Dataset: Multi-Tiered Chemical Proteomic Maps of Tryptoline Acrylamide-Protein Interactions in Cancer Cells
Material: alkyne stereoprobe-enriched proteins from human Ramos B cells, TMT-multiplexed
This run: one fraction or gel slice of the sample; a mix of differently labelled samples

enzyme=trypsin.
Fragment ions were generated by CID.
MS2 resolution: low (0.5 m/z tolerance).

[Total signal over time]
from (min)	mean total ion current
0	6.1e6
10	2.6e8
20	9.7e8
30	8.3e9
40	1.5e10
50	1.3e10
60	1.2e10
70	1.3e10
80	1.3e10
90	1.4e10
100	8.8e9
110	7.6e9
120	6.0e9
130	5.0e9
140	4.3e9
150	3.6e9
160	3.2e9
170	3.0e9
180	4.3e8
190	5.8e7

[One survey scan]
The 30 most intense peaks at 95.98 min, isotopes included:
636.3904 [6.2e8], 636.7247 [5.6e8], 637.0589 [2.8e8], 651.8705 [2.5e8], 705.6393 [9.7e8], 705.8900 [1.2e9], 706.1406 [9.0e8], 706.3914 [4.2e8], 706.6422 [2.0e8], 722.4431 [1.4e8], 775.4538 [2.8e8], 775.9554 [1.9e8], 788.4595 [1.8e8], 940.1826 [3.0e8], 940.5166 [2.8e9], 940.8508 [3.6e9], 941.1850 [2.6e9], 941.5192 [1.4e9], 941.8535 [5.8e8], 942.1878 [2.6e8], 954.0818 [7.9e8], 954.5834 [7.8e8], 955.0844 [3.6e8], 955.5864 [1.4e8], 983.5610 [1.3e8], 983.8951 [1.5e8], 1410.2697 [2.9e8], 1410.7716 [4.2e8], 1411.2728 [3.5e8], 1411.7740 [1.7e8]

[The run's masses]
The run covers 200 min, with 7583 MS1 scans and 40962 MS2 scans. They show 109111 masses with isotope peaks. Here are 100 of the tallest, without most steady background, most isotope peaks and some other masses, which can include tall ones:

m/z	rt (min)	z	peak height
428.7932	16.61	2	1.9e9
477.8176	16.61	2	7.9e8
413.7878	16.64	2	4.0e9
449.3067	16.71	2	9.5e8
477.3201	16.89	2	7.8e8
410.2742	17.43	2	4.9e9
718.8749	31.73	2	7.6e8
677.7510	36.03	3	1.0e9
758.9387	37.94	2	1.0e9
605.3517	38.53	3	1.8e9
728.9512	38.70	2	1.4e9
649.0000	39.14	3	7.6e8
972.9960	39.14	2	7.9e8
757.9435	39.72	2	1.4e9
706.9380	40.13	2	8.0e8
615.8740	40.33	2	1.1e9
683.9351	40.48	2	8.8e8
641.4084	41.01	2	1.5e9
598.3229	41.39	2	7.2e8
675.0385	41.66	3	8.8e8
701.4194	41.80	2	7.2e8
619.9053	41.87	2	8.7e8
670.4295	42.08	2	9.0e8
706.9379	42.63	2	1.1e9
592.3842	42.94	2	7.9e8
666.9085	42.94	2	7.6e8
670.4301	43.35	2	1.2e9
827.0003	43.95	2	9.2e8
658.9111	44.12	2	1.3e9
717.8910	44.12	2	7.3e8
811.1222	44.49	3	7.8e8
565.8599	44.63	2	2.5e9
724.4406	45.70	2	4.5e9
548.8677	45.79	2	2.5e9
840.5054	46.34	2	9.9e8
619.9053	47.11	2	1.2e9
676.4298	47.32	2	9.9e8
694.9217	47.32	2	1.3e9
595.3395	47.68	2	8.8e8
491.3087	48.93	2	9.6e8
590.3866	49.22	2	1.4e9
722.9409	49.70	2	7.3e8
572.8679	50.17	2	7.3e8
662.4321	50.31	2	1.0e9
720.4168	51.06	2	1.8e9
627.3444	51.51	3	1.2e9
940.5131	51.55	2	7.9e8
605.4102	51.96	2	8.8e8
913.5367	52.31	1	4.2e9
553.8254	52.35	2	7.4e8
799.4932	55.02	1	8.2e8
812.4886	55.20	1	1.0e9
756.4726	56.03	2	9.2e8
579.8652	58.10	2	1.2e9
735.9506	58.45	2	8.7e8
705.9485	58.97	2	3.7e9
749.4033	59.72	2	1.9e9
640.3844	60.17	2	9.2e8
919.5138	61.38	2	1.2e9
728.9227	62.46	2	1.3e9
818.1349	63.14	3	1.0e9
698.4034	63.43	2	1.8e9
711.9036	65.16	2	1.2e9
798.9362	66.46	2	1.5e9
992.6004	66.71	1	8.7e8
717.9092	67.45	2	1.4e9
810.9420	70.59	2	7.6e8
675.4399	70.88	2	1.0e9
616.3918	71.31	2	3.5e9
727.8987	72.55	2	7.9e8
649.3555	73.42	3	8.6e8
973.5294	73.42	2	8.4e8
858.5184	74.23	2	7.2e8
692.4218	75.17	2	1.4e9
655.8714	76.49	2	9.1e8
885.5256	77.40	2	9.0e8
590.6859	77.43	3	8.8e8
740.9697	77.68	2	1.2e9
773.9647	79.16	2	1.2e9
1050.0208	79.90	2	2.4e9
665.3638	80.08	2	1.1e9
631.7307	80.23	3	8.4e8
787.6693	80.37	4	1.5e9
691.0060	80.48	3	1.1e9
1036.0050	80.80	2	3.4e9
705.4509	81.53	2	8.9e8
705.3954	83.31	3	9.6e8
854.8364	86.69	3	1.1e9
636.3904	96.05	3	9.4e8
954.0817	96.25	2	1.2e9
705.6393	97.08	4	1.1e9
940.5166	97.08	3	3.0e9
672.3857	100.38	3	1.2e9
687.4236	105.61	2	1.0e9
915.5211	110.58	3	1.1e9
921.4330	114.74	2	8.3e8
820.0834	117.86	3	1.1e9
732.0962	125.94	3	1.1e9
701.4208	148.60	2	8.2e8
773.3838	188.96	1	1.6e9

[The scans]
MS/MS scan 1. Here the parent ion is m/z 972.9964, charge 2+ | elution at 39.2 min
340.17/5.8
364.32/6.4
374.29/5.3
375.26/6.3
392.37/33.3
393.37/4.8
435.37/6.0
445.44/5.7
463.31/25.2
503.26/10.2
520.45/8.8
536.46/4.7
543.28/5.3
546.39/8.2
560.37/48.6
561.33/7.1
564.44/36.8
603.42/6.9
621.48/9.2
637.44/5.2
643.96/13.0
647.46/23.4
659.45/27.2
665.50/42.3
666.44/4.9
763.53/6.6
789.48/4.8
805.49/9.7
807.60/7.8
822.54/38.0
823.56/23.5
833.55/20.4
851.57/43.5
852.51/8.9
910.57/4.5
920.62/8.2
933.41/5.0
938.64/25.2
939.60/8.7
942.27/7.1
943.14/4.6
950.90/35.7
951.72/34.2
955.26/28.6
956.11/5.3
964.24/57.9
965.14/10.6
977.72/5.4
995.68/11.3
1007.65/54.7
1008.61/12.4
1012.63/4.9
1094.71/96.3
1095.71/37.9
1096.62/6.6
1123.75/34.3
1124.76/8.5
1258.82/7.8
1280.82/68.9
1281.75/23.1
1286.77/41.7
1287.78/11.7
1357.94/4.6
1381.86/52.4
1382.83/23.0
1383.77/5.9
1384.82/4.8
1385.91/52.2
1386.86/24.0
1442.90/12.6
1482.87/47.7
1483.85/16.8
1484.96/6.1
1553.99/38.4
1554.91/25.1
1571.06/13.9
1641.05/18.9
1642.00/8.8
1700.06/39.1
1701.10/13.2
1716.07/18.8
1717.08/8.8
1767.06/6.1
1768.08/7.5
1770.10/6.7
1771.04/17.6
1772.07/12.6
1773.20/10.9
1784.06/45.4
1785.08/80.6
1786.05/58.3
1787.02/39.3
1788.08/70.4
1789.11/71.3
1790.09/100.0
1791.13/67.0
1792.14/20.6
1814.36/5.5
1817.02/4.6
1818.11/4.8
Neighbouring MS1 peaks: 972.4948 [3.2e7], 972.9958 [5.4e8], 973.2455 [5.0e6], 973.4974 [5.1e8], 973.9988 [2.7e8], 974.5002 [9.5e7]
Likeliest peptide: [TMTpro]-SATTWSGQYVGGAEAR
Confidence: 99%
Protein: Streptavidin (P22629, Streptomyces avidinii), a common contaminant
Peak assignments:
y11	1094.71
y12	1280.82
precursor-H2O++	964.24
y10	1007.65
y13	1381.86
b10	1385.91
y6	560.37
y14	1482.87
b5	851.57
b4	665.50
b9	1286.77
b14	1700.06
y15	1553.99
y8	822.54
y11 iso1	1095.71
b3	564.44
b8	1123.75
b1	392.37
y7	659.45
b2	463.31
b6	938.64
y15 iso1	1554.91
b10 iso1	1386.86
y8 iso1	823.56
b4-H2O	647.46
y12 iso1	1281.75
y13 iso1	1382.83
b5-H2O	833.55
b15	1771.04
y14 iso1	1483.85
b13	1571.06
b14 iso1	1701.10
b15 iso1	1772.07
b11	1442.90
y10 iso1	1008.61
b9 iso1	1287.78
b7	995.68
y8-NH3	805.49
b5 iso1	852.51
b6 iso1	939.60
b8 iso1	1124.76
b3-H2O	546.39
b6-H2O	920.62
a9	1258.82
y6 iso1	561.33
a1	364.32
y3	375.26
a2	435.37
b2-H2O	445.44
b7-H2O	977.72
a4	637.44
b4 iso1	666.44
b1 iso1	393.37
a3	536.46
a10	1357.94
a6	910.57

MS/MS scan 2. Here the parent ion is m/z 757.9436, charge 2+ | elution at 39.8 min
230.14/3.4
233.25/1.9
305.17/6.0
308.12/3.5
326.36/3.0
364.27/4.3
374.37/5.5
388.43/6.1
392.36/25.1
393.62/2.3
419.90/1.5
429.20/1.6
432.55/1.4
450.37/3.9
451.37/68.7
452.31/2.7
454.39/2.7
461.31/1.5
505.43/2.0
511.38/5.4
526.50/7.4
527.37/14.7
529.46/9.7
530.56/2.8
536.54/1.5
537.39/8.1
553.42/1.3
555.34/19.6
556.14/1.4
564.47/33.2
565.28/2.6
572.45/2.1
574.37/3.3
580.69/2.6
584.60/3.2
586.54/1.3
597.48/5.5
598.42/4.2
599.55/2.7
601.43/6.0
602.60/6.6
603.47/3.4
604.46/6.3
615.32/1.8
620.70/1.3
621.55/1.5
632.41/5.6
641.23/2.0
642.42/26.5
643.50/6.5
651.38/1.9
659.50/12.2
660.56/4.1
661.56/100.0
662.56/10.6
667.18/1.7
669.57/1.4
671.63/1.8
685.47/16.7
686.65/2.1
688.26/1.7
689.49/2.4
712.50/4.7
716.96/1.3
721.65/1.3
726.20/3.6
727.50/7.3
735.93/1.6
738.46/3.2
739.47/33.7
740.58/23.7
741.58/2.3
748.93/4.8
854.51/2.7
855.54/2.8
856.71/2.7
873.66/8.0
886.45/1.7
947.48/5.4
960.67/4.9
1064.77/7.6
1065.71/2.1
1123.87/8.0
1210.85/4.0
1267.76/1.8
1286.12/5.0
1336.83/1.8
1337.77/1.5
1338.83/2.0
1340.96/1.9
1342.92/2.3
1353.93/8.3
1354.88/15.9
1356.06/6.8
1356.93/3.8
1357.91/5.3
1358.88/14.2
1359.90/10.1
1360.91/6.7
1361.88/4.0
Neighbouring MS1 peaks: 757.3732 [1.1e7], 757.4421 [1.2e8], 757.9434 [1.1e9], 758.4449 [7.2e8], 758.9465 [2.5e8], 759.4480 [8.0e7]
Likeliest peptide: [TMTpro]-SYSDPPLK[TMTpro]
Confidence: 99%
Protein: Heterogeneous nuclear ribonucleoprotein F (HNRNPF, P52597)
Peak assignments:
y3	661.56
y1	451.37
b4-H2O	739.47
y2	564.47
b3	642.42
b1	392.36
b2	555.34
a2	527.37
y3 iso1	662.56
b2-H2O	537.39
y5	873.66
y7	1123.87
b7	1064.77
y6	960.67
a1	364.27
y5-H2O	855.54
b5	854.51
y1 iso1	452.31
y2 iso1	565.28
b7 iso1	1065.71

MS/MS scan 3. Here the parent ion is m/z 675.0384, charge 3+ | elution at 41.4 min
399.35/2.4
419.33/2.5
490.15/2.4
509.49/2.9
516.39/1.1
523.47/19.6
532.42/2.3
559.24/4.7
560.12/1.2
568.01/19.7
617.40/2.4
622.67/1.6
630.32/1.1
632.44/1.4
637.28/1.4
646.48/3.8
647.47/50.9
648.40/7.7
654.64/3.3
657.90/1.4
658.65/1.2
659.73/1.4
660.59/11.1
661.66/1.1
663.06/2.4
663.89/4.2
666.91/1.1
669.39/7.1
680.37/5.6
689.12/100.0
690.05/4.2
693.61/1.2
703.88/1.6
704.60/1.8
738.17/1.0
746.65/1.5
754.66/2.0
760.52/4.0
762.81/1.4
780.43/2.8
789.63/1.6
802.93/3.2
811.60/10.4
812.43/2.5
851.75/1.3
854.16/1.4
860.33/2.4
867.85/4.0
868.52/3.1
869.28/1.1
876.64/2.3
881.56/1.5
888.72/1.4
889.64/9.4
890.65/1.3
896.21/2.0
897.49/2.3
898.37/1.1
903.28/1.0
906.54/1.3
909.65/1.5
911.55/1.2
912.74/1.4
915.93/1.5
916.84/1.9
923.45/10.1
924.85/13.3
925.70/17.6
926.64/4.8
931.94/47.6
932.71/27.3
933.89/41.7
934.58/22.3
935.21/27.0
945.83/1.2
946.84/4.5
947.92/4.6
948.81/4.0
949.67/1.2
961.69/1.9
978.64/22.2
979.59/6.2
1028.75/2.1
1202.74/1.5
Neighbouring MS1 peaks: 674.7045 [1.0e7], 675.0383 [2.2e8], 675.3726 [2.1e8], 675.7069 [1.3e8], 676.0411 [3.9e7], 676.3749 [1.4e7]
Likeliest peptide: [TMTpro]-NLDIERPTYTNLNR
Confidence: 99%
Protein: Tubulin alpha-1A chain (TUBA1A, Q71U36) (or a close relative)
Peak assignments:
y11++	689.12
b3	647.47
y8	978.64
y9++	568.01
b6++	523.47
b13++	924.85
b11++	811.60
b5	889.64
b3 iso1	648.40
y8 iso1	979.59
b4	760.52
y6	780.43
b1	419.33
y8++	490.15
y5	617.40
b2	532.42
b6-NH3	1028.75
b5 iso1	890.65

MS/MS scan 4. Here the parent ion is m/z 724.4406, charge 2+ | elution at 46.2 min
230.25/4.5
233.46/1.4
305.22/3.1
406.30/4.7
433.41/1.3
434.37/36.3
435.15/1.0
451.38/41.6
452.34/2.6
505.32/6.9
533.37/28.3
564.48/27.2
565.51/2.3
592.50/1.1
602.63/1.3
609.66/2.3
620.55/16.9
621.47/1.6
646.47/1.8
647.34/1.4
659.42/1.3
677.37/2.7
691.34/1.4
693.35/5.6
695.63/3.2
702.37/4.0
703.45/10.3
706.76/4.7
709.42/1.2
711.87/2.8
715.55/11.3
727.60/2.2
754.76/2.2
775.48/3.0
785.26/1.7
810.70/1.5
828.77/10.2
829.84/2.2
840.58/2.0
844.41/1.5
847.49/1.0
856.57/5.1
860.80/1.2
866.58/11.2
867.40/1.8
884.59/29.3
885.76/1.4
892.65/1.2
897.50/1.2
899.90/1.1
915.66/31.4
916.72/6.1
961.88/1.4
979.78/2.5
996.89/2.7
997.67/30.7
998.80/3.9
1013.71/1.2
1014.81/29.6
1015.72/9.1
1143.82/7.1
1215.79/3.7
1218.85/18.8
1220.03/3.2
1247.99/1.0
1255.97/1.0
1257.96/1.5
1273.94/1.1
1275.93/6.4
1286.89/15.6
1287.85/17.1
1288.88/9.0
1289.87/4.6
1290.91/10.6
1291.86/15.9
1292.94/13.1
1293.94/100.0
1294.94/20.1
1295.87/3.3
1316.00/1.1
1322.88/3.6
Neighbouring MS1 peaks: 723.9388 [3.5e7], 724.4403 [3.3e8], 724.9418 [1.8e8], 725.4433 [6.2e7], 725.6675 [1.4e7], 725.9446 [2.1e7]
Likeliest peptide: [TMTpro]-EVSTYIK[TMTpro]
Confidence: 99%
Protein: Elongation factor 1-alpha 1 (EEF1A1, P68104) (or a close relative)
Peak assignments:
y1	451.38
b1	434.37
y5	915.66
b6	997.67
y6	1014.81
b5	884.59
b2	533.37
y2	564.48
b3	620.55
precursor-H2O++	715.55
b5-H2O	866.58
b4-H2O	703.45
y4	828.77
y6 iso1	1015.72
a2	505.32
y5 iso1	916.72
a5	856.57
a1	406.30
b6 iso1	998.80
y1 iso1	452.34
b6-H2O	979.78
y2 iso1	565.51
y4 iso1	829.84
y3	727.60
b5-H2O iso1	867.40
b3 iso1	621.47
b5 iso1	885.76

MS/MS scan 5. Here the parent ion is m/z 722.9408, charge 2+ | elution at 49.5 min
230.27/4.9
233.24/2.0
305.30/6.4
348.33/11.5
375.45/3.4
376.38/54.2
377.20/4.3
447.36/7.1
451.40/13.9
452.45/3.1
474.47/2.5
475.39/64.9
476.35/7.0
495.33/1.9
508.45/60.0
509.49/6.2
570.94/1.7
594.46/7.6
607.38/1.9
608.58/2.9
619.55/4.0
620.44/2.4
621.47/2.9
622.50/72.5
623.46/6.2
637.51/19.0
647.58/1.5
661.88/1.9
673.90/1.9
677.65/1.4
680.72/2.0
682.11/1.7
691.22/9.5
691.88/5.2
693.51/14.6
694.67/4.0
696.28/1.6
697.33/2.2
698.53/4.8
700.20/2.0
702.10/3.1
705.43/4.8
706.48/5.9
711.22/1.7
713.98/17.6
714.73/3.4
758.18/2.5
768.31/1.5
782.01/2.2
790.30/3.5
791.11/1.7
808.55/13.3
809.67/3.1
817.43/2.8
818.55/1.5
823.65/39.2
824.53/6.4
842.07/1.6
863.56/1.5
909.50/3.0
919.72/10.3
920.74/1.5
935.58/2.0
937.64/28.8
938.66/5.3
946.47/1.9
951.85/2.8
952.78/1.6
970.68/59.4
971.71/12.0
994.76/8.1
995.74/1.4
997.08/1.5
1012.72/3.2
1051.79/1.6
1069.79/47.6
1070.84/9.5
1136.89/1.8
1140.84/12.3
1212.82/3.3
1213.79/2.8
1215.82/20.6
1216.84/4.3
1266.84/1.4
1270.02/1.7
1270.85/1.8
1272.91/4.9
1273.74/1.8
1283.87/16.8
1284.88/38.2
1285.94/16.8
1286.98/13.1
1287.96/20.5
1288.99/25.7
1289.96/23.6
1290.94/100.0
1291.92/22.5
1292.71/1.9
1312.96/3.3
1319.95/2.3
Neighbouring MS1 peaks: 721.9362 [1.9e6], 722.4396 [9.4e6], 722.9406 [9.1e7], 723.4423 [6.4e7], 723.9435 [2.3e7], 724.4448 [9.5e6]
Likeliest peptide: [TMTpro]-AVFVSEGK[TMTpro]
Confidence: 99%
Protein: Coronin-1A (CORO1A, P31146)
Peak assignments:
b3	622.50
b2	475.39
y2	508.45
y6	970.68
b1	376.38
y7	1069.79
y5	823.65
b6	937.64
y3	637.51
precursor-H2O++	713.98
y1	451.40
b5	808.55
y6 iso1	971.71
a1	348.33
b6-H2O	919.72
y7 iso1	1070.84
b7	994.76
a3	594.46
a2	447.36
b2 iso1	476.35
y5 iso1	824.53
b3 iso1	623.46
y2 iso1	509.49
y4-H2O	706.48
b6 iso1	938.66
b1 iso1	377.20
y3-H2O	619.55
y1 iso1	452.45
b5 iso1	809.67
b6-H2O iso1	920.74
b7 iso1	995.74

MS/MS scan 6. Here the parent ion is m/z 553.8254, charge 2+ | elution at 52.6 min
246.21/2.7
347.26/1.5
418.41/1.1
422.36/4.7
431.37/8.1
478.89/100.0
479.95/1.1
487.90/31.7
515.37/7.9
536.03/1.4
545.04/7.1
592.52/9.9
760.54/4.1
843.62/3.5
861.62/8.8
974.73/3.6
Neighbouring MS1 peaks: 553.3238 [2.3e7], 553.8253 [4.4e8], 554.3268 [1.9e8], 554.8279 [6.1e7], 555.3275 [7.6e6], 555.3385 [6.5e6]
Likeliest peptide: [TMTpro]-LSSPATLN
Confidence: 99%
Protein: Trypsin (P00761, Sus scrofa), a common contaminant
Peak assignments:
b3	592.52
b6	861.62
y5	515.37
precursor-H2O++	545.04
b5	760.54
b7	974.73
b6-H2O	843.62
y2	246.21
y3	347.26

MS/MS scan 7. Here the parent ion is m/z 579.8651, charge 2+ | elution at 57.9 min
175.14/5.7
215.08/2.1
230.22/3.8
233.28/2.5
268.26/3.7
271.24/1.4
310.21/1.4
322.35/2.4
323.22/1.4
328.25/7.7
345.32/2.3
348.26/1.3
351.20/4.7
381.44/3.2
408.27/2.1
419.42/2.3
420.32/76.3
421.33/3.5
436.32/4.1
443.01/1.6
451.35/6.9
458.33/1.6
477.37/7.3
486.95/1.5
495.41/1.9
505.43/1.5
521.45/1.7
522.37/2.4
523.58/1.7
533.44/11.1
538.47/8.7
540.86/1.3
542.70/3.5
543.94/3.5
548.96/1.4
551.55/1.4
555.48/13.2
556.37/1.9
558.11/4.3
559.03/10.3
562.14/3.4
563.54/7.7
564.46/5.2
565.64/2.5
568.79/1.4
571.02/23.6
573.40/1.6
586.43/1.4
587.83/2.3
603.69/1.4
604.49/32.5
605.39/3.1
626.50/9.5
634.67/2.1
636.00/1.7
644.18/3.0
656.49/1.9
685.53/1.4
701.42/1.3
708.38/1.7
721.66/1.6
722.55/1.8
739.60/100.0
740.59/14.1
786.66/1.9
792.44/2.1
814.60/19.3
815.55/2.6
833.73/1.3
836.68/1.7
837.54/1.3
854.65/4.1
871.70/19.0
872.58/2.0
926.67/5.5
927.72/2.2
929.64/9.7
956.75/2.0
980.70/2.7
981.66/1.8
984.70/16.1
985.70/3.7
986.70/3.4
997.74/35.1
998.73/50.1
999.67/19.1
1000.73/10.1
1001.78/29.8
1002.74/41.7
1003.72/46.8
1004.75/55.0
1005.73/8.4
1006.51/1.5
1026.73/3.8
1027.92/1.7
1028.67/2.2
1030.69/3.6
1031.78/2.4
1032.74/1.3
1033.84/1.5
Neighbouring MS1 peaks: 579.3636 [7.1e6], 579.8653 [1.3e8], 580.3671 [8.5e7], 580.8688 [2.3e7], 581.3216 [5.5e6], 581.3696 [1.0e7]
Likeliest peptide: [TMTpro]-DLAPIGIR
Confidence: 99%
Protein: 3-hydroxyacyl-CoA dehydrogenase type-2 (HSD17B10, Q99714)
Peak assignments:
y7	739.60
b1	420.32
b3	604.49
precursor-H2O++	571.02
b5	814.60
b6	871.70
b7	984.70
y7 iso1	740.59
y5	555.48
b2	533.44
y6	626.50
y5-NH3	538.47
y3-NH3	328.25
y1	175.14
b7 iso1	985.70
b1 iso1	421.33
b3 iso1	605.39
b5 iso1	815.55
y3	345.32
b6 iso1	872.58
y5 iso1	556.37

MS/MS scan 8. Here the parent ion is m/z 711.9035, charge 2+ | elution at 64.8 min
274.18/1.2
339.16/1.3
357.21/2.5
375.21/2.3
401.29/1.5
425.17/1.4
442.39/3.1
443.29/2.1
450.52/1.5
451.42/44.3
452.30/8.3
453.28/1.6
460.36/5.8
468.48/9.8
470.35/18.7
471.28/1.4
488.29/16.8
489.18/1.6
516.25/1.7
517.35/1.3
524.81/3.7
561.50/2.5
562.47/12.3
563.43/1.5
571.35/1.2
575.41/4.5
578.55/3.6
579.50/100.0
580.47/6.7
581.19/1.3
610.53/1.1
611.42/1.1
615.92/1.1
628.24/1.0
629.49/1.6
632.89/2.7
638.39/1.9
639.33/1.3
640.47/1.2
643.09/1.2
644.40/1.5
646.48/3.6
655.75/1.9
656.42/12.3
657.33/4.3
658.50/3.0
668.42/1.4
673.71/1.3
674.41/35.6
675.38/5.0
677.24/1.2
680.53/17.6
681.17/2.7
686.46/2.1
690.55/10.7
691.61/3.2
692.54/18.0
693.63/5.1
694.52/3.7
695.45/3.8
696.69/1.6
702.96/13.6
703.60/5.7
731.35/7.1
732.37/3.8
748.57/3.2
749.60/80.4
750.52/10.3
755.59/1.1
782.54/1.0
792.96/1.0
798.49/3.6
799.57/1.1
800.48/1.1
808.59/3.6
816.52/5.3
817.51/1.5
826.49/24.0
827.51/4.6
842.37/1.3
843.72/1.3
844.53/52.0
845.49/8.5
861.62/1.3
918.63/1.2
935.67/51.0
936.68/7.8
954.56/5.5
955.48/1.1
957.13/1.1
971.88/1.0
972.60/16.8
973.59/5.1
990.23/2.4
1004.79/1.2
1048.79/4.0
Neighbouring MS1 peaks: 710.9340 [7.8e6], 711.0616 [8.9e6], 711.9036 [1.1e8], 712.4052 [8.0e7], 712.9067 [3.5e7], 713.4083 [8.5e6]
Likeliest peptide: SADTLWGIQK[TMTpro]
Confidence: 99%
Protein: L-lactate dehydrogenase A chain (LDHA, P00338)
Peak assignments:
y2	579.50
y4	749.60
b8	844.53
y5	935.67
y1	451.42
b6	674.41
b8-H2O	826.49
b5-H2O	470.35
y3	692.54
b9	972.60
b5	488.29
precursor-H2O++	702.96
b6-H2O	656.42
y2-NH3	562.47
y4 iso1	750.52
y5++	468.48
b8 iso1	845.49
y1 iso1	452.30
y5 iso1	936.68
b7	731.35
y2 iso1	580.47
a5	460.36
b9-H2O	954.56
a8	816.52
y3 iso1	693.63
b9 iso1	973.59
b6 iso1	675.38
b8-H2O iso1	827.51
y7++	575.41
b6-H2O iso1	657.33
y6	1048.79
b7 iso1	732.37
b4-H2O	357.21
y2-H2O	561.50
b4	375.21
b5 iso1	489.18
y2-NH3 iso1	563.43
b5-H2O iso1	471.28
b9-H2O iso1	955.48

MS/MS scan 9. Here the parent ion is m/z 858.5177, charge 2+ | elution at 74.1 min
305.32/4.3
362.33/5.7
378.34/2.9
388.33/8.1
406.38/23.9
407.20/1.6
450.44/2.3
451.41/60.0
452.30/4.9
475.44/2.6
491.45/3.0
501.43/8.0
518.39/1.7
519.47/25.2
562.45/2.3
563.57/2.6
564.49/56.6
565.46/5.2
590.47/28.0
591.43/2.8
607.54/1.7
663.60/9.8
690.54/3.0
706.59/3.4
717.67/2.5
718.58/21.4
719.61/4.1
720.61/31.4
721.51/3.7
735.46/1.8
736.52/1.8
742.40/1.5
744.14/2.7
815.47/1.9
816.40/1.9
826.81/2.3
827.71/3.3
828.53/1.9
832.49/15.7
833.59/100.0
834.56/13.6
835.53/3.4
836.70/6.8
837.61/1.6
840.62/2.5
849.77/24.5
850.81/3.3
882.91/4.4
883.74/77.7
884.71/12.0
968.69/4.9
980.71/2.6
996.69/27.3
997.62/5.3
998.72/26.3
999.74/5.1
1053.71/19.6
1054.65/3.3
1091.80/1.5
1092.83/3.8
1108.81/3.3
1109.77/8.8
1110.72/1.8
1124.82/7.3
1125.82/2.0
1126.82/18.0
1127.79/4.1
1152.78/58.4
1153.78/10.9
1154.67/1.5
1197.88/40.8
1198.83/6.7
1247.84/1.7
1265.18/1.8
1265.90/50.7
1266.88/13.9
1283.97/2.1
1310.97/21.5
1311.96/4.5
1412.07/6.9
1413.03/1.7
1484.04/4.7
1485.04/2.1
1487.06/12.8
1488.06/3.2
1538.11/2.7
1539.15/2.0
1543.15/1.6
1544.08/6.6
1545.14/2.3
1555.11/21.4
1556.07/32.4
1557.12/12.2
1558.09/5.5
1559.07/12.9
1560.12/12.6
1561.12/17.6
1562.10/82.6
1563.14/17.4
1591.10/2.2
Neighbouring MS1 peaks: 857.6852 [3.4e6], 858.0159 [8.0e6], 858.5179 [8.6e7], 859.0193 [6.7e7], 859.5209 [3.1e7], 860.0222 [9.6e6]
Likeliest peptide: [TMTpro]-TIAQDYGVLK[TMTpro]
Confidence: 99%
Protein: Peroxiredoxin-1 (PRDX1, Q06830)
Peak assignments:
b5	833.59
y5	883.74
y1	451.41
b8	1152.78
y2	564.49
b9	1265.90
y8	1197.88
y4	720.61
b3	590.47
b6	996.69
y6	998.72
b2	519.47
precursor-H2O++	849.77
b1	406.38
y9	1310.97
b4	718.58
b7	1053.71
y7	1126.82
b9 iso1	1266.88
b5 iso1	834.56
y5 iso1	884.71
b8 iso1	1153.78
y3	663.60
y7-NH3	1109.77
b2-H2O	501.43
a8	1124.82
y8 iso1	1198.83
b6 iso1	997.62
y2 iso1	565.46
y6 iso1	999.74
a6	968.69
y1 iso1	452.30
y9 iso1	1311.96
b4 iso1	719.61
y7 iso1	1127.79
y4 iso1	721.51
b7 iso1	1054.65
y7-H2O	1108.81
a2	491.45
a4	690.54
a1	378.34
b3 iso1	591.43
y6-H2O	980.71
a3	562.45
y7-NH3 iso1	1110.72
b9-H2O	1247.84
b1 iso1	407.20

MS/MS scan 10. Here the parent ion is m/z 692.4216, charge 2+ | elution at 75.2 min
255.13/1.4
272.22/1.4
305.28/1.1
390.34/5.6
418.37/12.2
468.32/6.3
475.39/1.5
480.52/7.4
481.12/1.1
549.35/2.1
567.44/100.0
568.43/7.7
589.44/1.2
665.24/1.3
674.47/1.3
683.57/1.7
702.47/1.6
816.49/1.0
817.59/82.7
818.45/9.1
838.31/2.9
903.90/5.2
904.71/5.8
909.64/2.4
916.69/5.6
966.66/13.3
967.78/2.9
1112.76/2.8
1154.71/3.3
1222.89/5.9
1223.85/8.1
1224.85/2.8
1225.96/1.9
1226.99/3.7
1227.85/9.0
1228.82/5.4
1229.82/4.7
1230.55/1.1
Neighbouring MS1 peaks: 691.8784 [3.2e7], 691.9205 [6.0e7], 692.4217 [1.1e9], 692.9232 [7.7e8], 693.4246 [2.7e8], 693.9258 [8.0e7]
Likeliest peptide: [TMTpro]-IGGGIDVPVPR
Confidence: 99%
Protein: Far upstream element-binding protein 2 (KHSRP, Q92945)
Peak assignments:
y5	567.44
b6	817.59
y10	966.66
b1	418.37
b6 iso1	818.45
y5 iso1	568.43
y4	468.32
a1	390.34
b7	916.69
y10 iso1	967.78
b9	1112.76
y9	909.64
y5-H2O	549.35
b2	475.39
y2	272.22
b4	589.44

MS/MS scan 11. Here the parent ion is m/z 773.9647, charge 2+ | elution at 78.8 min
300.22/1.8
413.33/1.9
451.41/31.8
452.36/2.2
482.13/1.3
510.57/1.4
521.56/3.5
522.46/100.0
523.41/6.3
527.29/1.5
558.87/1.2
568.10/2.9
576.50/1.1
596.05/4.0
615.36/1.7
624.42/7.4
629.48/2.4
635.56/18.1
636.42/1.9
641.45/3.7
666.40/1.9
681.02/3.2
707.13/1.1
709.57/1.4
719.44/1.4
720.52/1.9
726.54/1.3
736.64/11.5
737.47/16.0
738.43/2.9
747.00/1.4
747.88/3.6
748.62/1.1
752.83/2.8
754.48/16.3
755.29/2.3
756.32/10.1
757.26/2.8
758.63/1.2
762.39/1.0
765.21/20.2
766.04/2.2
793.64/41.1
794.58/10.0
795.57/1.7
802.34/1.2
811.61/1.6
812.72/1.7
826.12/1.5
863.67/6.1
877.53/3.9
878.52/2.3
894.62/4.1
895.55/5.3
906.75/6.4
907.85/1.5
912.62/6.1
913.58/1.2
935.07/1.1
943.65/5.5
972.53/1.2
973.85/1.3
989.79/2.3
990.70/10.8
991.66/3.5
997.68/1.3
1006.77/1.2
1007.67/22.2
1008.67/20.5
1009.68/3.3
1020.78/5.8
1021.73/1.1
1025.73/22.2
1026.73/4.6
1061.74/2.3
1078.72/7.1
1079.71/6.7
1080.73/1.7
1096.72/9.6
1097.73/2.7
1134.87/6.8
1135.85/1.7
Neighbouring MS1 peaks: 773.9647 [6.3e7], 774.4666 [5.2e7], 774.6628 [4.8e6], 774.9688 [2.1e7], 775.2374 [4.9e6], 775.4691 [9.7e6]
Likeliest peptide: ADLINNLGTIAK[TMTpro]
Confidence: 99%
Protein: Heat shock protein HSP 90-beta (HSP90AB1, P08238) (or a close relative)
Peak assignments:
y2	522.46
y5	793.64
y1	451.41
b10-H2O	1007.67
b10	1025.73
precursor-H2O++	765.21
y3	635.56
b7	754.48
b7-NH3	737.47
y4	736.64
y5 iso1	794.58
b11	1096.72
b11-H2O	1078.72
y8	1134.87
y6	906.75
y2 iso1	523.41
b9	912.62
y7	1020.78
b9-NH3	895.55
b10 iso1	1026.73
b9-H2O	894.62
b6	641.45
y10++	681.02
b7-NH3 iso1	738.43
y8++	568.10
b11 iso1	1097.73
b7 iso1	755.29
y1 iso1	452.36
y3 iso1	636.42
y8 iso1	1135.85
y6 iso1	907.85
b9 iso1	913.58
y7 iso1	1021.73

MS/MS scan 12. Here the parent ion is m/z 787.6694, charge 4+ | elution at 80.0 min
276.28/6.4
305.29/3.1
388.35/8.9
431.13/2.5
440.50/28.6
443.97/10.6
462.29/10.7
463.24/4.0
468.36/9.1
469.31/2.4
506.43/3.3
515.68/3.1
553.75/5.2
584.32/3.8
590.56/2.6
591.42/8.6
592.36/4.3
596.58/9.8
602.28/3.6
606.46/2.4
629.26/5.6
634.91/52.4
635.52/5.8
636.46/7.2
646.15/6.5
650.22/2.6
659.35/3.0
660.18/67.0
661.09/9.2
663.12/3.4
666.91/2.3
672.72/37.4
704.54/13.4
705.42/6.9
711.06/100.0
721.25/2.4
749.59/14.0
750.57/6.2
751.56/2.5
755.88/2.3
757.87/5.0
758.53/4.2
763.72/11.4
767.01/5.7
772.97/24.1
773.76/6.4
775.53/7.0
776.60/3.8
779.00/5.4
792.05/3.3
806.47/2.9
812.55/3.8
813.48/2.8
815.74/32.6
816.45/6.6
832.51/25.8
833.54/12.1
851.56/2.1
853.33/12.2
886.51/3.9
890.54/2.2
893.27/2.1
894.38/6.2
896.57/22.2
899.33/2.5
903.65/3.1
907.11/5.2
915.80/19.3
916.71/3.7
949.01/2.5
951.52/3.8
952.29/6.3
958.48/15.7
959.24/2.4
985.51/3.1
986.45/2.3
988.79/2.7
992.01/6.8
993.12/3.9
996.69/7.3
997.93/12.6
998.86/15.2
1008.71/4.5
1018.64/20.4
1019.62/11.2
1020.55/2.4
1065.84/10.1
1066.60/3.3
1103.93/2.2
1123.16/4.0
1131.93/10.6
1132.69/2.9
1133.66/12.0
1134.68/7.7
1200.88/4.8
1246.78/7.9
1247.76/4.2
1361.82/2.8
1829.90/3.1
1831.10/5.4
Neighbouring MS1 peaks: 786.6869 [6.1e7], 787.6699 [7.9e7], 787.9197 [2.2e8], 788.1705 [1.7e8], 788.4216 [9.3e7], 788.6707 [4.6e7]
Likeliest peptide: [TMTpro]-YPALHK[TMTpro]PENQDIDWGALEGETR
Confidence: 99%
Protein: Plastin-2 (LCP1, P13796)
Peak assignments:
b13+++	711.06
b6++	660.18
b11+++	634.91
b12+++ or y12-H2O++	672.72
b16+++	815.74
a1	440.50
y8	832.51
b14+++ or b8++	772.97
b18+++	896.57
y9	1018.64
y16++	915.80
b20+++	958.48
b4	749.59
y6	704.54
b17+++	853.33
y8 iso1	833.54
y10	1133.66
y9 iso1	1019.62
y4	462.29
b5++	443.97
y17++	1131.93
b13++	1065.84
b1	468.36
y7++ or y3-NH3	388.35
y5	591.42
y11	1246.78
y10 iso1	1134.68
b3	636.46
y7	775.53
y6 iso1	705.42
y2	276.28
b4 iso1	750.57
y5 iso1	592.36
y7-NH3	758.53
y4 iso1	463.24
y7 iso1	776.60
y16	1829.90
y12	1361.82
b1 iso1	469.31

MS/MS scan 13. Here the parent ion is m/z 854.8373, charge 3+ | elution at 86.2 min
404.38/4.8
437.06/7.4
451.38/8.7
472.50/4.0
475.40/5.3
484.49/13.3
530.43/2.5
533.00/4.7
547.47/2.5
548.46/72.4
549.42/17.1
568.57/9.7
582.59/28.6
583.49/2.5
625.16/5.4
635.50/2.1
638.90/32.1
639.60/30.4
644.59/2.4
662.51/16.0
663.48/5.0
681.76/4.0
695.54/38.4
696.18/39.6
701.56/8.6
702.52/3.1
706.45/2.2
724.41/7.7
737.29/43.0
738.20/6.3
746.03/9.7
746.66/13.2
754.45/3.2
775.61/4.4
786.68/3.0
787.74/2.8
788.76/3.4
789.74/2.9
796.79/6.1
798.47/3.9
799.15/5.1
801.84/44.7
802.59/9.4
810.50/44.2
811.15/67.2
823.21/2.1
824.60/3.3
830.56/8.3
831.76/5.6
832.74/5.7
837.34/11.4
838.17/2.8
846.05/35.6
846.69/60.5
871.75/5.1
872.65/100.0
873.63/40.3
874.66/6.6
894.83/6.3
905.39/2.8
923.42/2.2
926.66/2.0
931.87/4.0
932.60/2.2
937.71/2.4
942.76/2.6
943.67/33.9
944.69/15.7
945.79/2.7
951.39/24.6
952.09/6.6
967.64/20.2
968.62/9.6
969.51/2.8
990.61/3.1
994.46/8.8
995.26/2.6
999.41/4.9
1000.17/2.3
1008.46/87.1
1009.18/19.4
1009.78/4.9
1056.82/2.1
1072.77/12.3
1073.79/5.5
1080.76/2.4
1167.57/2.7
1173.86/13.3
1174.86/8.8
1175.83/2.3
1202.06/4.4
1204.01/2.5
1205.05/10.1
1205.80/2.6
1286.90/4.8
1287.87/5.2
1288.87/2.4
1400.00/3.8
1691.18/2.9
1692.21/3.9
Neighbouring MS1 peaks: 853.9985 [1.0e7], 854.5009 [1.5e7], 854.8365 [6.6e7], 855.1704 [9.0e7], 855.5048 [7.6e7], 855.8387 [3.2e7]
Likeliest peptide: [TMTpro]-VAPEEHPVLLTEAPLNPK[TMTpro]
Confidence: 99%
Protein: Actin, cytoplasmic 2 (ACTG1, P63261) (or a close relative)
Peak assignments:
y5	872.65
b16++	1008.46
y2	548.46
b12++	810.50
b11-H2O++	737.29
y5 iso1	873.63
b10++	695.54
b13++	846.05
y6	943.67
b9++	638.90
b8++	582.59
b15++	951.39
b6	967.64
y2 iso1	549.42
y3	662.51
y6 iso1	944.69
b6++	484.49
y8	1173.86
y7	1072.77
b13-H2O++	837.34
b11++	746.03
b6 iso1	968.62
y8 iso1	1174.86
y1	451.38
b4	701.56
b5	830.56
b5 iso1	831.76
y7 iso1	1073.79
b2	475.40
y3 iso1	663.48
y9	1286.90
b1	404.38
y4	775.61
y14++	931.87
y10	1400.00
b4 iso1	702.52
y2-H2O	530.43
b17++	1056.82
y6-NH3	926.66

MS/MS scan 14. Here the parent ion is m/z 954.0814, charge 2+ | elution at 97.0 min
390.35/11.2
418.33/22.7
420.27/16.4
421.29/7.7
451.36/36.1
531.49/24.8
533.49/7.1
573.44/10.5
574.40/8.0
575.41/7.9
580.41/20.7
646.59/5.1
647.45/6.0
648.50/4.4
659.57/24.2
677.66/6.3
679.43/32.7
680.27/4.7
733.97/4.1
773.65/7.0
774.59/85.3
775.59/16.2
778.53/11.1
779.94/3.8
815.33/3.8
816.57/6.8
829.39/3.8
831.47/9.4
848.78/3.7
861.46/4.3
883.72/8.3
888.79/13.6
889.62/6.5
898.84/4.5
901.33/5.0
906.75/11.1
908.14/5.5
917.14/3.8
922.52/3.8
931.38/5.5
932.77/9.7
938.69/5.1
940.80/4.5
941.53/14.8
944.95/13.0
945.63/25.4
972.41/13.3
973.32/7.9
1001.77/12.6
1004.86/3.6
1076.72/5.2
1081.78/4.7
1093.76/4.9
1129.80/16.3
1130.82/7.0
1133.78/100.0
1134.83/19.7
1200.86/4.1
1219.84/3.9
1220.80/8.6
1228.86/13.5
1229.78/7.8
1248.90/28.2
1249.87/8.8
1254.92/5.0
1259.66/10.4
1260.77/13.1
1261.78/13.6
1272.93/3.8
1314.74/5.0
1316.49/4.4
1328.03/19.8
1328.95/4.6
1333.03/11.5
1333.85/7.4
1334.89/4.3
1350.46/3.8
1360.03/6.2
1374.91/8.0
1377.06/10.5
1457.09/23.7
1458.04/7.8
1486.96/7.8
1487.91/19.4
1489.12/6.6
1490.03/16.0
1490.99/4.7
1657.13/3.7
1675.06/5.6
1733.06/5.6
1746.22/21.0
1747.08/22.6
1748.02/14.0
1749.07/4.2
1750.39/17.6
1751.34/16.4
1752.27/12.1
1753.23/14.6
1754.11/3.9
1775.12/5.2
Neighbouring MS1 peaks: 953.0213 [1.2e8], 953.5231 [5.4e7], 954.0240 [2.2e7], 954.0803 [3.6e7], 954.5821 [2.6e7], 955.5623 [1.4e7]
Likeliest peptide: [TMTpro]-ILQDGGLQVVEK[TMTpro]
Confidence: 99%
Protein: D-3-phosphoglycerate dehydrogenase (PHGDH, O43175)
Peak assignments:
y8	1133.78
b4	774.59
y1	451.36
y3	679.43
y9	1248.90
b2	531.49
b3	659.57
b11	1457.09
b1	418.33
y2	580.41
b10	1328.03
y8 iso1	1134.83
b8	1129.80
b4 iso1	775.59
y11	1490.03
b6 or y5-H2O	888.79
b9	1228.86
b7	1001.77
a1	390.35
y5	906.75
y4	778.53
y10	1377.06
b5	831.47
y9 iso1	1249.87
b9 iso1	1229.78
b11 iso1	1458.04
b8 iso1	1130.82
y7	1076.72
y11 iso1	1490.99
y3 iso1	680.27
b10 iso1	1328.95
a9	1200.86

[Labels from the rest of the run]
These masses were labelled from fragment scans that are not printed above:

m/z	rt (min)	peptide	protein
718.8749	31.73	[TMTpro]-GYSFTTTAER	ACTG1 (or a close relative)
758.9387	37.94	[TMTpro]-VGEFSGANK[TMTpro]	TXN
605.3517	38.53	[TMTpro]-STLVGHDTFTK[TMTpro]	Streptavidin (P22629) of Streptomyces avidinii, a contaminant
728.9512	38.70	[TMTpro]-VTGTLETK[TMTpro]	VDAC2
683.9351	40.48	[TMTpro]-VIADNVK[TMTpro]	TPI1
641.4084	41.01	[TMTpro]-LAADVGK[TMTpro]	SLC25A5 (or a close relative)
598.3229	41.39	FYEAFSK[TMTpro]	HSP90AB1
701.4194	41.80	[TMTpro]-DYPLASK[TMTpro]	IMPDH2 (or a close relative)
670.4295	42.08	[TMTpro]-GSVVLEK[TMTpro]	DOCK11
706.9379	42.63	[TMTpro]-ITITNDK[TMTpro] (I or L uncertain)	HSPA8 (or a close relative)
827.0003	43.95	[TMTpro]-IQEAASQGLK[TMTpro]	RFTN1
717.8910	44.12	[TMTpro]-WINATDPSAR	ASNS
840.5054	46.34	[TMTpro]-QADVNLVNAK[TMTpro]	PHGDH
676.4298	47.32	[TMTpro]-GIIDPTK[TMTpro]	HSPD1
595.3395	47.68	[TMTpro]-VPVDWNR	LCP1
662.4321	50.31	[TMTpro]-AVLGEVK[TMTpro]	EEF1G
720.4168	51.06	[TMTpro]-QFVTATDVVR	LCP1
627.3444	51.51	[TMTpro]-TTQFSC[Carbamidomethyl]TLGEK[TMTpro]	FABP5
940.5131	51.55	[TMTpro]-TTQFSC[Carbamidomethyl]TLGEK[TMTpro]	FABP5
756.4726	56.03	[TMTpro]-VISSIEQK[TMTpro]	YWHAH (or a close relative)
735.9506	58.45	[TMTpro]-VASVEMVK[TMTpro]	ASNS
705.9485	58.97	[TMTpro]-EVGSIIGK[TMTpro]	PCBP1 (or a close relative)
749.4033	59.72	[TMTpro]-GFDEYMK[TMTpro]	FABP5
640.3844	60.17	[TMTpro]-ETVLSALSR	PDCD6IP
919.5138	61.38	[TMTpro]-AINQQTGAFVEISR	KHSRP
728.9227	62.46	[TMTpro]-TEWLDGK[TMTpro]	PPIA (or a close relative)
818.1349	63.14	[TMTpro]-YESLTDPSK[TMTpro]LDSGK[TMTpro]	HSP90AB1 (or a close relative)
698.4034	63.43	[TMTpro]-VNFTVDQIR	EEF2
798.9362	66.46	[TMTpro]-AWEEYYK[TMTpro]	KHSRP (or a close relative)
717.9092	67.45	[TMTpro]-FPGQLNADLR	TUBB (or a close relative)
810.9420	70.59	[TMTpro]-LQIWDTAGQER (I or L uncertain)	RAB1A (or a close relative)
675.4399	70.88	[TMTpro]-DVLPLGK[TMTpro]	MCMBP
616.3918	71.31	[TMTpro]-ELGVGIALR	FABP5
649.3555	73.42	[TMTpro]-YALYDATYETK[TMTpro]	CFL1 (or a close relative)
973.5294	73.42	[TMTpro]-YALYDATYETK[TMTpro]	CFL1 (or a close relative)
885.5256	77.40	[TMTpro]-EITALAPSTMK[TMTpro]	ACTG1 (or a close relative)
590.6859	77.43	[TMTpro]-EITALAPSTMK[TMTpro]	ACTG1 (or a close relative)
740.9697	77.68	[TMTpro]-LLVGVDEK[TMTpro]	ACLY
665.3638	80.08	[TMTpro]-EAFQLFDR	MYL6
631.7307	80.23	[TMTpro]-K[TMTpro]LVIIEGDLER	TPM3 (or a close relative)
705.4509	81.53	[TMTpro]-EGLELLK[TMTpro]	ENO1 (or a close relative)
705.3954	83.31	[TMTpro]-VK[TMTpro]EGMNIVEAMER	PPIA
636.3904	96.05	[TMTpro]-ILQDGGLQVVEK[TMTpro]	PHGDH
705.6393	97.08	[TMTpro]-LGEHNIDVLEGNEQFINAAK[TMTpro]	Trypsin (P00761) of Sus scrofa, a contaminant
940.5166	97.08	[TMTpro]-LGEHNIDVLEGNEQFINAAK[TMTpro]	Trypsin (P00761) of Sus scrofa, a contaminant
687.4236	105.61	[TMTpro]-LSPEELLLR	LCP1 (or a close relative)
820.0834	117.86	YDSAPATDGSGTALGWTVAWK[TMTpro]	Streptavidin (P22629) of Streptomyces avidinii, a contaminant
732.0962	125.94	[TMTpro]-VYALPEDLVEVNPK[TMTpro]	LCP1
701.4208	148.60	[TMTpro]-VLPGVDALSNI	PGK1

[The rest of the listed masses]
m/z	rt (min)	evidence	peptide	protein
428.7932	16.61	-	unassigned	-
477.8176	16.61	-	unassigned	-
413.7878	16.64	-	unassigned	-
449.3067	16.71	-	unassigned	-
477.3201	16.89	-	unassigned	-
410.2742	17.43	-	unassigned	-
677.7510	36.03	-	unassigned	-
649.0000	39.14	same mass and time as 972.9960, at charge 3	[TMTpro]-SATTWSGQYVGGAEAR	Streptavidin (P22629) of Streptomyces avidinii, a contaminant
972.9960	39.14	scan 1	[TMTpro]-SATTWSGQYVGGAEAR	Streptavidin (P22629) of Streptomyces avidinii, a contaminant
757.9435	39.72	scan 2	[TMTpro]-SYSDPPLK[TMTpro]	HNRNPF
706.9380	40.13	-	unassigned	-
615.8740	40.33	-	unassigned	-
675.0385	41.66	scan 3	[TMTpro]-NLDIERPTYTNLNR	TUBA1A (or a close relative)
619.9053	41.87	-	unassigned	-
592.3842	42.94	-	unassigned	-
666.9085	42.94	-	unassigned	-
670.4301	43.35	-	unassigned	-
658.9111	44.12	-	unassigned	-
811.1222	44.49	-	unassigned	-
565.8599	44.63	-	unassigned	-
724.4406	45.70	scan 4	[TMTpro]-EVSTYIK[TMTpro]	EEF1A1 (or a close relative)
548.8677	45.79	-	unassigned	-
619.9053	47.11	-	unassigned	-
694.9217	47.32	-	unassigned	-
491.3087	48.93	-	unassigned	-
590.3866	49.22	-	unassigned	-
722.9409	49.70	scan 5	[TMTpro]-AVFVSEGK[TMTpro]	CORO1A
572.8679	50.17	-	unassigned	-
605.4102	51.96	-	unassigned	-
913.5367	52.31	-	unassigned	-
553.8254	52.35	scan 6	[TMTpro]-LSSPATLN	Trypsin (P00761) of Sus scrofa, a contaminant
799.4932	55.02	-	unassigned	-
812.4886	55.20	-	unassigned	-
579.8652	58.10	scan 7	[TMTpro]-DLAPIGIR	HSD17B10
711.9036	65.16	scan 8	SADTLWGIQK[TMTpro]	LDHA
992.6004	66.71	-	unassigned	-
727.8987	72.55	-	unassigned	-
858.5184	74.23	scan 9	[TMTpro]-TIAQDYGVLK[TMTpro]	PRDX1
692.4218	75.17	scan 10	[TMTpro]-IGGGIDVPVPR	KHSRP
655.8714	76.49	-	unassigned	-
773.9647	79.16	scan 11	ADLINNLGTIAK[TMTpro]	HSP90AB1 (or a close relative)
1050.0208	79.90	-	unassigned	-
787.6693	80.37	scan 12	[TMTpro]-YPALHK[TMTpro]PENQDIDWGALEGETR	LCP1
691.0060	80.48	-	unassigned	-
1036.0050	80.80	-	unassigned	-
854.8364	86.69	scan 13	[TMTpro]-VAPEEHPVLLTEAPLNPK[TMTpro]	ACTG1 (or a close relative)
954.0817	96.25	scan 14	[TMTpro]-ILQDGGLQVVEK[TMTpro]	PHGDH
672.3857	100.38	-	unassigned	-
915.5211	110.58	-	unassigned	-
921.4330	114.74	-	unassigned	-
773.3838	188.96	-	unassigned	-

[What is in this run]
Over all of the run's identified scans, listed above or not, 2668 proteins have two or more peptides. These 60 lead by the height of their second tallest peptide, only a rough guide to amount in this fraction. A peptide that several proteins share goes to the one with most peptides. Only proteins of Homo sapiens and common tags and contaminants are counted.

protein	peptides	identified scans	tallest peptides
Fatty acid-binding protein 5 (FABP5, Q01469)	11	87	3.5e9 1.9e9 1.2e9
Tubulin alpha-1A chain (TUBA1A, Q71U36) (or a close relative)	20	156	2.4e9 1.6e9 1.4e9
Plastin-2 (LCP1, P13796)	29	93	1.8e9 1.5e9 1.1e9
Far upstream element-binding protein 2 (KHSRP, Q92945)	24	93	1.5e9 1.4e9 1.2e9
Actin, cytoplasmic 2 (ACTG1, P63261) (or a close relative)	18	211	2.2e9 1.1e9 9.0e8
Streptavidin (P22629, Streptomyces avidinii), a common contaminant	17	101	1.8e9 1.1e9 7.9e8
Heat shock cognate 71 kDa protein (HSPA8, P11142)	23	73	1.5e9 1.1e9 1.1e9
Heat shock protein HSP 90-beta (HSP90AB1, P08238)	29	110	1.2e9 1.0e9 8.6e8
D-3-phosphoglycerate dehydrogenase (PHGDH, O43175)	14	44	1.2e9 9.9e8 8.5e8
Peptidyl-prolyl cis-trans isomerase A (PPIA, P62937)	10	37	1.3e9 9.6e8 3.5e8
Myosin light polypeptide 6 (MYL6, P60660)	4	9	1.1e9 8.2e8 9.7e7
Trypsin (P00761, Sus scrofa), a common contaminant	11	115	3.0e9 7.4e8 6.8e8
Peroxiredoxin-1 (PRDX1, Q06830)	8	31	2.5e9 7.4e8 7.2e8
Asparagine synthetase [glutamine-hydrolyzing] (ASNS, P08243)	16	78	8.7e8 7.3e8 4.1e8
ADP/ATP translocase 2 (SLC25A5, P05141)	7	20	1.5e9 6.8e8 8.5e7
Alpha-enolase (ENO1, P06733)	26	79	8.9e8 6.2e8 5.7e8
Heterogeneous nuclear ribonucleoprotein F (HNRNPF, P52597)	6	31	1.4e9 5.9e8 3.3e8
Raftlin (RFTN1, Q14699)	7	14	9.2e8 5.7e8 2.1e7
Elongation factor 2 (EEF2, P13639)	34	112	1.8e9 5.3e8 5.3e8
60 kDa heat shock protein, mitochondrial (HSPD1, P10809)	23	64	9.9e8 5.3e8 4.2e8
Heterogeneous nuclear ribonucleoprotein L (HNRNPL, P14866)	14	50	6.1e8 5.3e8 4.9e8
Fructose-bisphosphate aldolase A (ALDOA, P04075)	15	40	6.7e8 5.3e8 2.7e8
ATP synthase F(1) complex subunit alpha, mitochondrial (ATP5F1A, P25705)	9	15	5.9e8 5.3e8 3.5e8
Bifunctional 3'-phosphoadenosine 5'-phosphosulfate synthase 1 (PAPSS1, O43252)	12	38	5.5e8 5.1e8 1.8e8
Adenosylhomocysteinase (AHCY, P23526)	13	36	7.1e8 5.0e8 3.7e8
Programmed cell death 6-interacting protein (PDCD6IP, Q8WUM4)	25	43	9.2e8 4.9e8 2.6e8
ATP-citrate synthase (ACLY, P53396)	26	74	1.2e9 4.8e8 3.3e8
Solute carrier family 25 member 3 (SLC25A3, Q00325)	6	16	5.9e8 4.8e8 1.1e8
Pyruvate kinase PKM (PKM, P14618)	23	74	5.4e8 4.7e8 4.5e8
Bifunctional phosphoribosylaminoimidazole carboxylase/phosphoribosylaminoimidazole succinocarboxamide synthetase (PAICS, P22234)	10	19	4.8e8 4.6e8 1.9e8
Branched-chain-amino-acid aminotransferase, cytosolic (BCAT1, P54687)	6	13	6.1e8 4.6e8 1.3e8
Ubiquitin-ribosomal protein eL40 fusion protein (UBA52, P62987) (or a close relative)	6	11	7.8e8 4.6e8 1.6e7
L-lactate dehydrogenase A chain (LDHA, P00338)	13	24	1.2e9 4.4e8 1.7e8
Isoform 2 of Tropomyosin alpha-3 chain (TPM3, P06753-2)	10	18	8.4e8 4.4e8 1.9e8
Calponin-2 (CNN2, Q99439)	5	10	5.4e8 4.4e8 2.2e7
Fatty acid synthase (FASN, P49327)	47	79	5.6e8 4.3e8 4.0e8
ADP-ribosyl cyclase/cyclic ADP-ribose hydrolase 1 (CD38, P28907)	7	12	4.6e8 4.3e8 5.2e7
F-actin-capping protein subunit beta (CAPZB, P47756)	6	11	5.0e8 4.3e8 1.5e8
Heterogeneous nuclear ribonucleoprotein H (HNRNPH1, P31943)	11	37	5.2e8 4.2e8 3.5e8
Proliferation marker protein Ki-67 (MKI67, P46013)	61	100	4.2e8 4.1e8 2.5e8
AH receptor-interacting protein (AIP, O00170)	8	12	5.2e8 4.1e8 7.5e7
Heterogeneous nuclear ribonucleoprotein Q (SYNCRIP, O60506)	23	46	7.3e8 4.0e8 2.2e8
Triosephosphate isomerase (TPI1, P60174)	7	11	8.8e8 4.0e8 6.2e7
Sarcoplasmic/endoplasmic reticulum calcium ATPase 2 (ATP2A2, P16615)	22	36	4.0e8 3.9e8 2.4e8
Lamina-associated polypeptide 2, isoform alpha (TMPO, P42166)	19	41	4.0e8 3.8e8 2.2e8
T-complex protein 1 subunit theta (CCT8, P50990)	16	35	4.8e8 3.8e8 3.4e8
ATP-dependent 6-phosphofructokinase, platelet type (PFKP, Q01813)	11	24	5.0e8 3.8e8 3.4e8
Kelch-like ECH-associated protein 1 (KEAP1, Q14145)	10	19	4.9e8 3.7e8 1.1e8
Ubiquitin carboxyl-terminal hydrolase isozyme L1 (UCHL1, P09936)	7	15	4.6e8 3.7e8 7.3e7
Inositol 1,4,5-triphosphate receptor associated 2 (IRAG2, Q12912)	7	8	5.0e8 3.6e8 2.8e7
Acetyl-CoA carboxylase 1 (ACACA, Q13085)	42	78	4.4e8 3.5e8 2.6e8
Elongation factor 1-gamma (EEF1G, P26641)	14	29	1.0e9 3.5e8 3.4e8
T-complex protein 1 subunit eta (CCT7, Q99832)	16	24	4.0e8 3.5e8 3.1e8
HLA class II histocompatibility antigen gamma chain (CD74, P04233)	5	28	4.2e8 3.4e8 1.8e8
Non-POU domain-containing octamer-binding protein (NONO, Q15233)	10	24	5.6e8 3.4e8 1.4e8
Kinesin-like protein KIF22 (KIF22, Q14807)	13	24	3.5e8 3.3e8 2.1e8
Coronin-1A (CORO1A, P31146)	10	19	7.3e8 3.3e8 3.2e8
Multifunctional protein CAD (CAD, P27708)	27	45	3.4e8 3.1e8 2.5e8
Inosine-5'-monophosphate dehydrogenase 2 (IMPDH2, P12268)	14	22	7.2e8 3.1e8 1.5e8
Aminoacyl tRNA synthase complex-interacting multifunctional protein 2 (AIMP2, Q13155)	8	14	3.2e8 3.1e8 4.0e7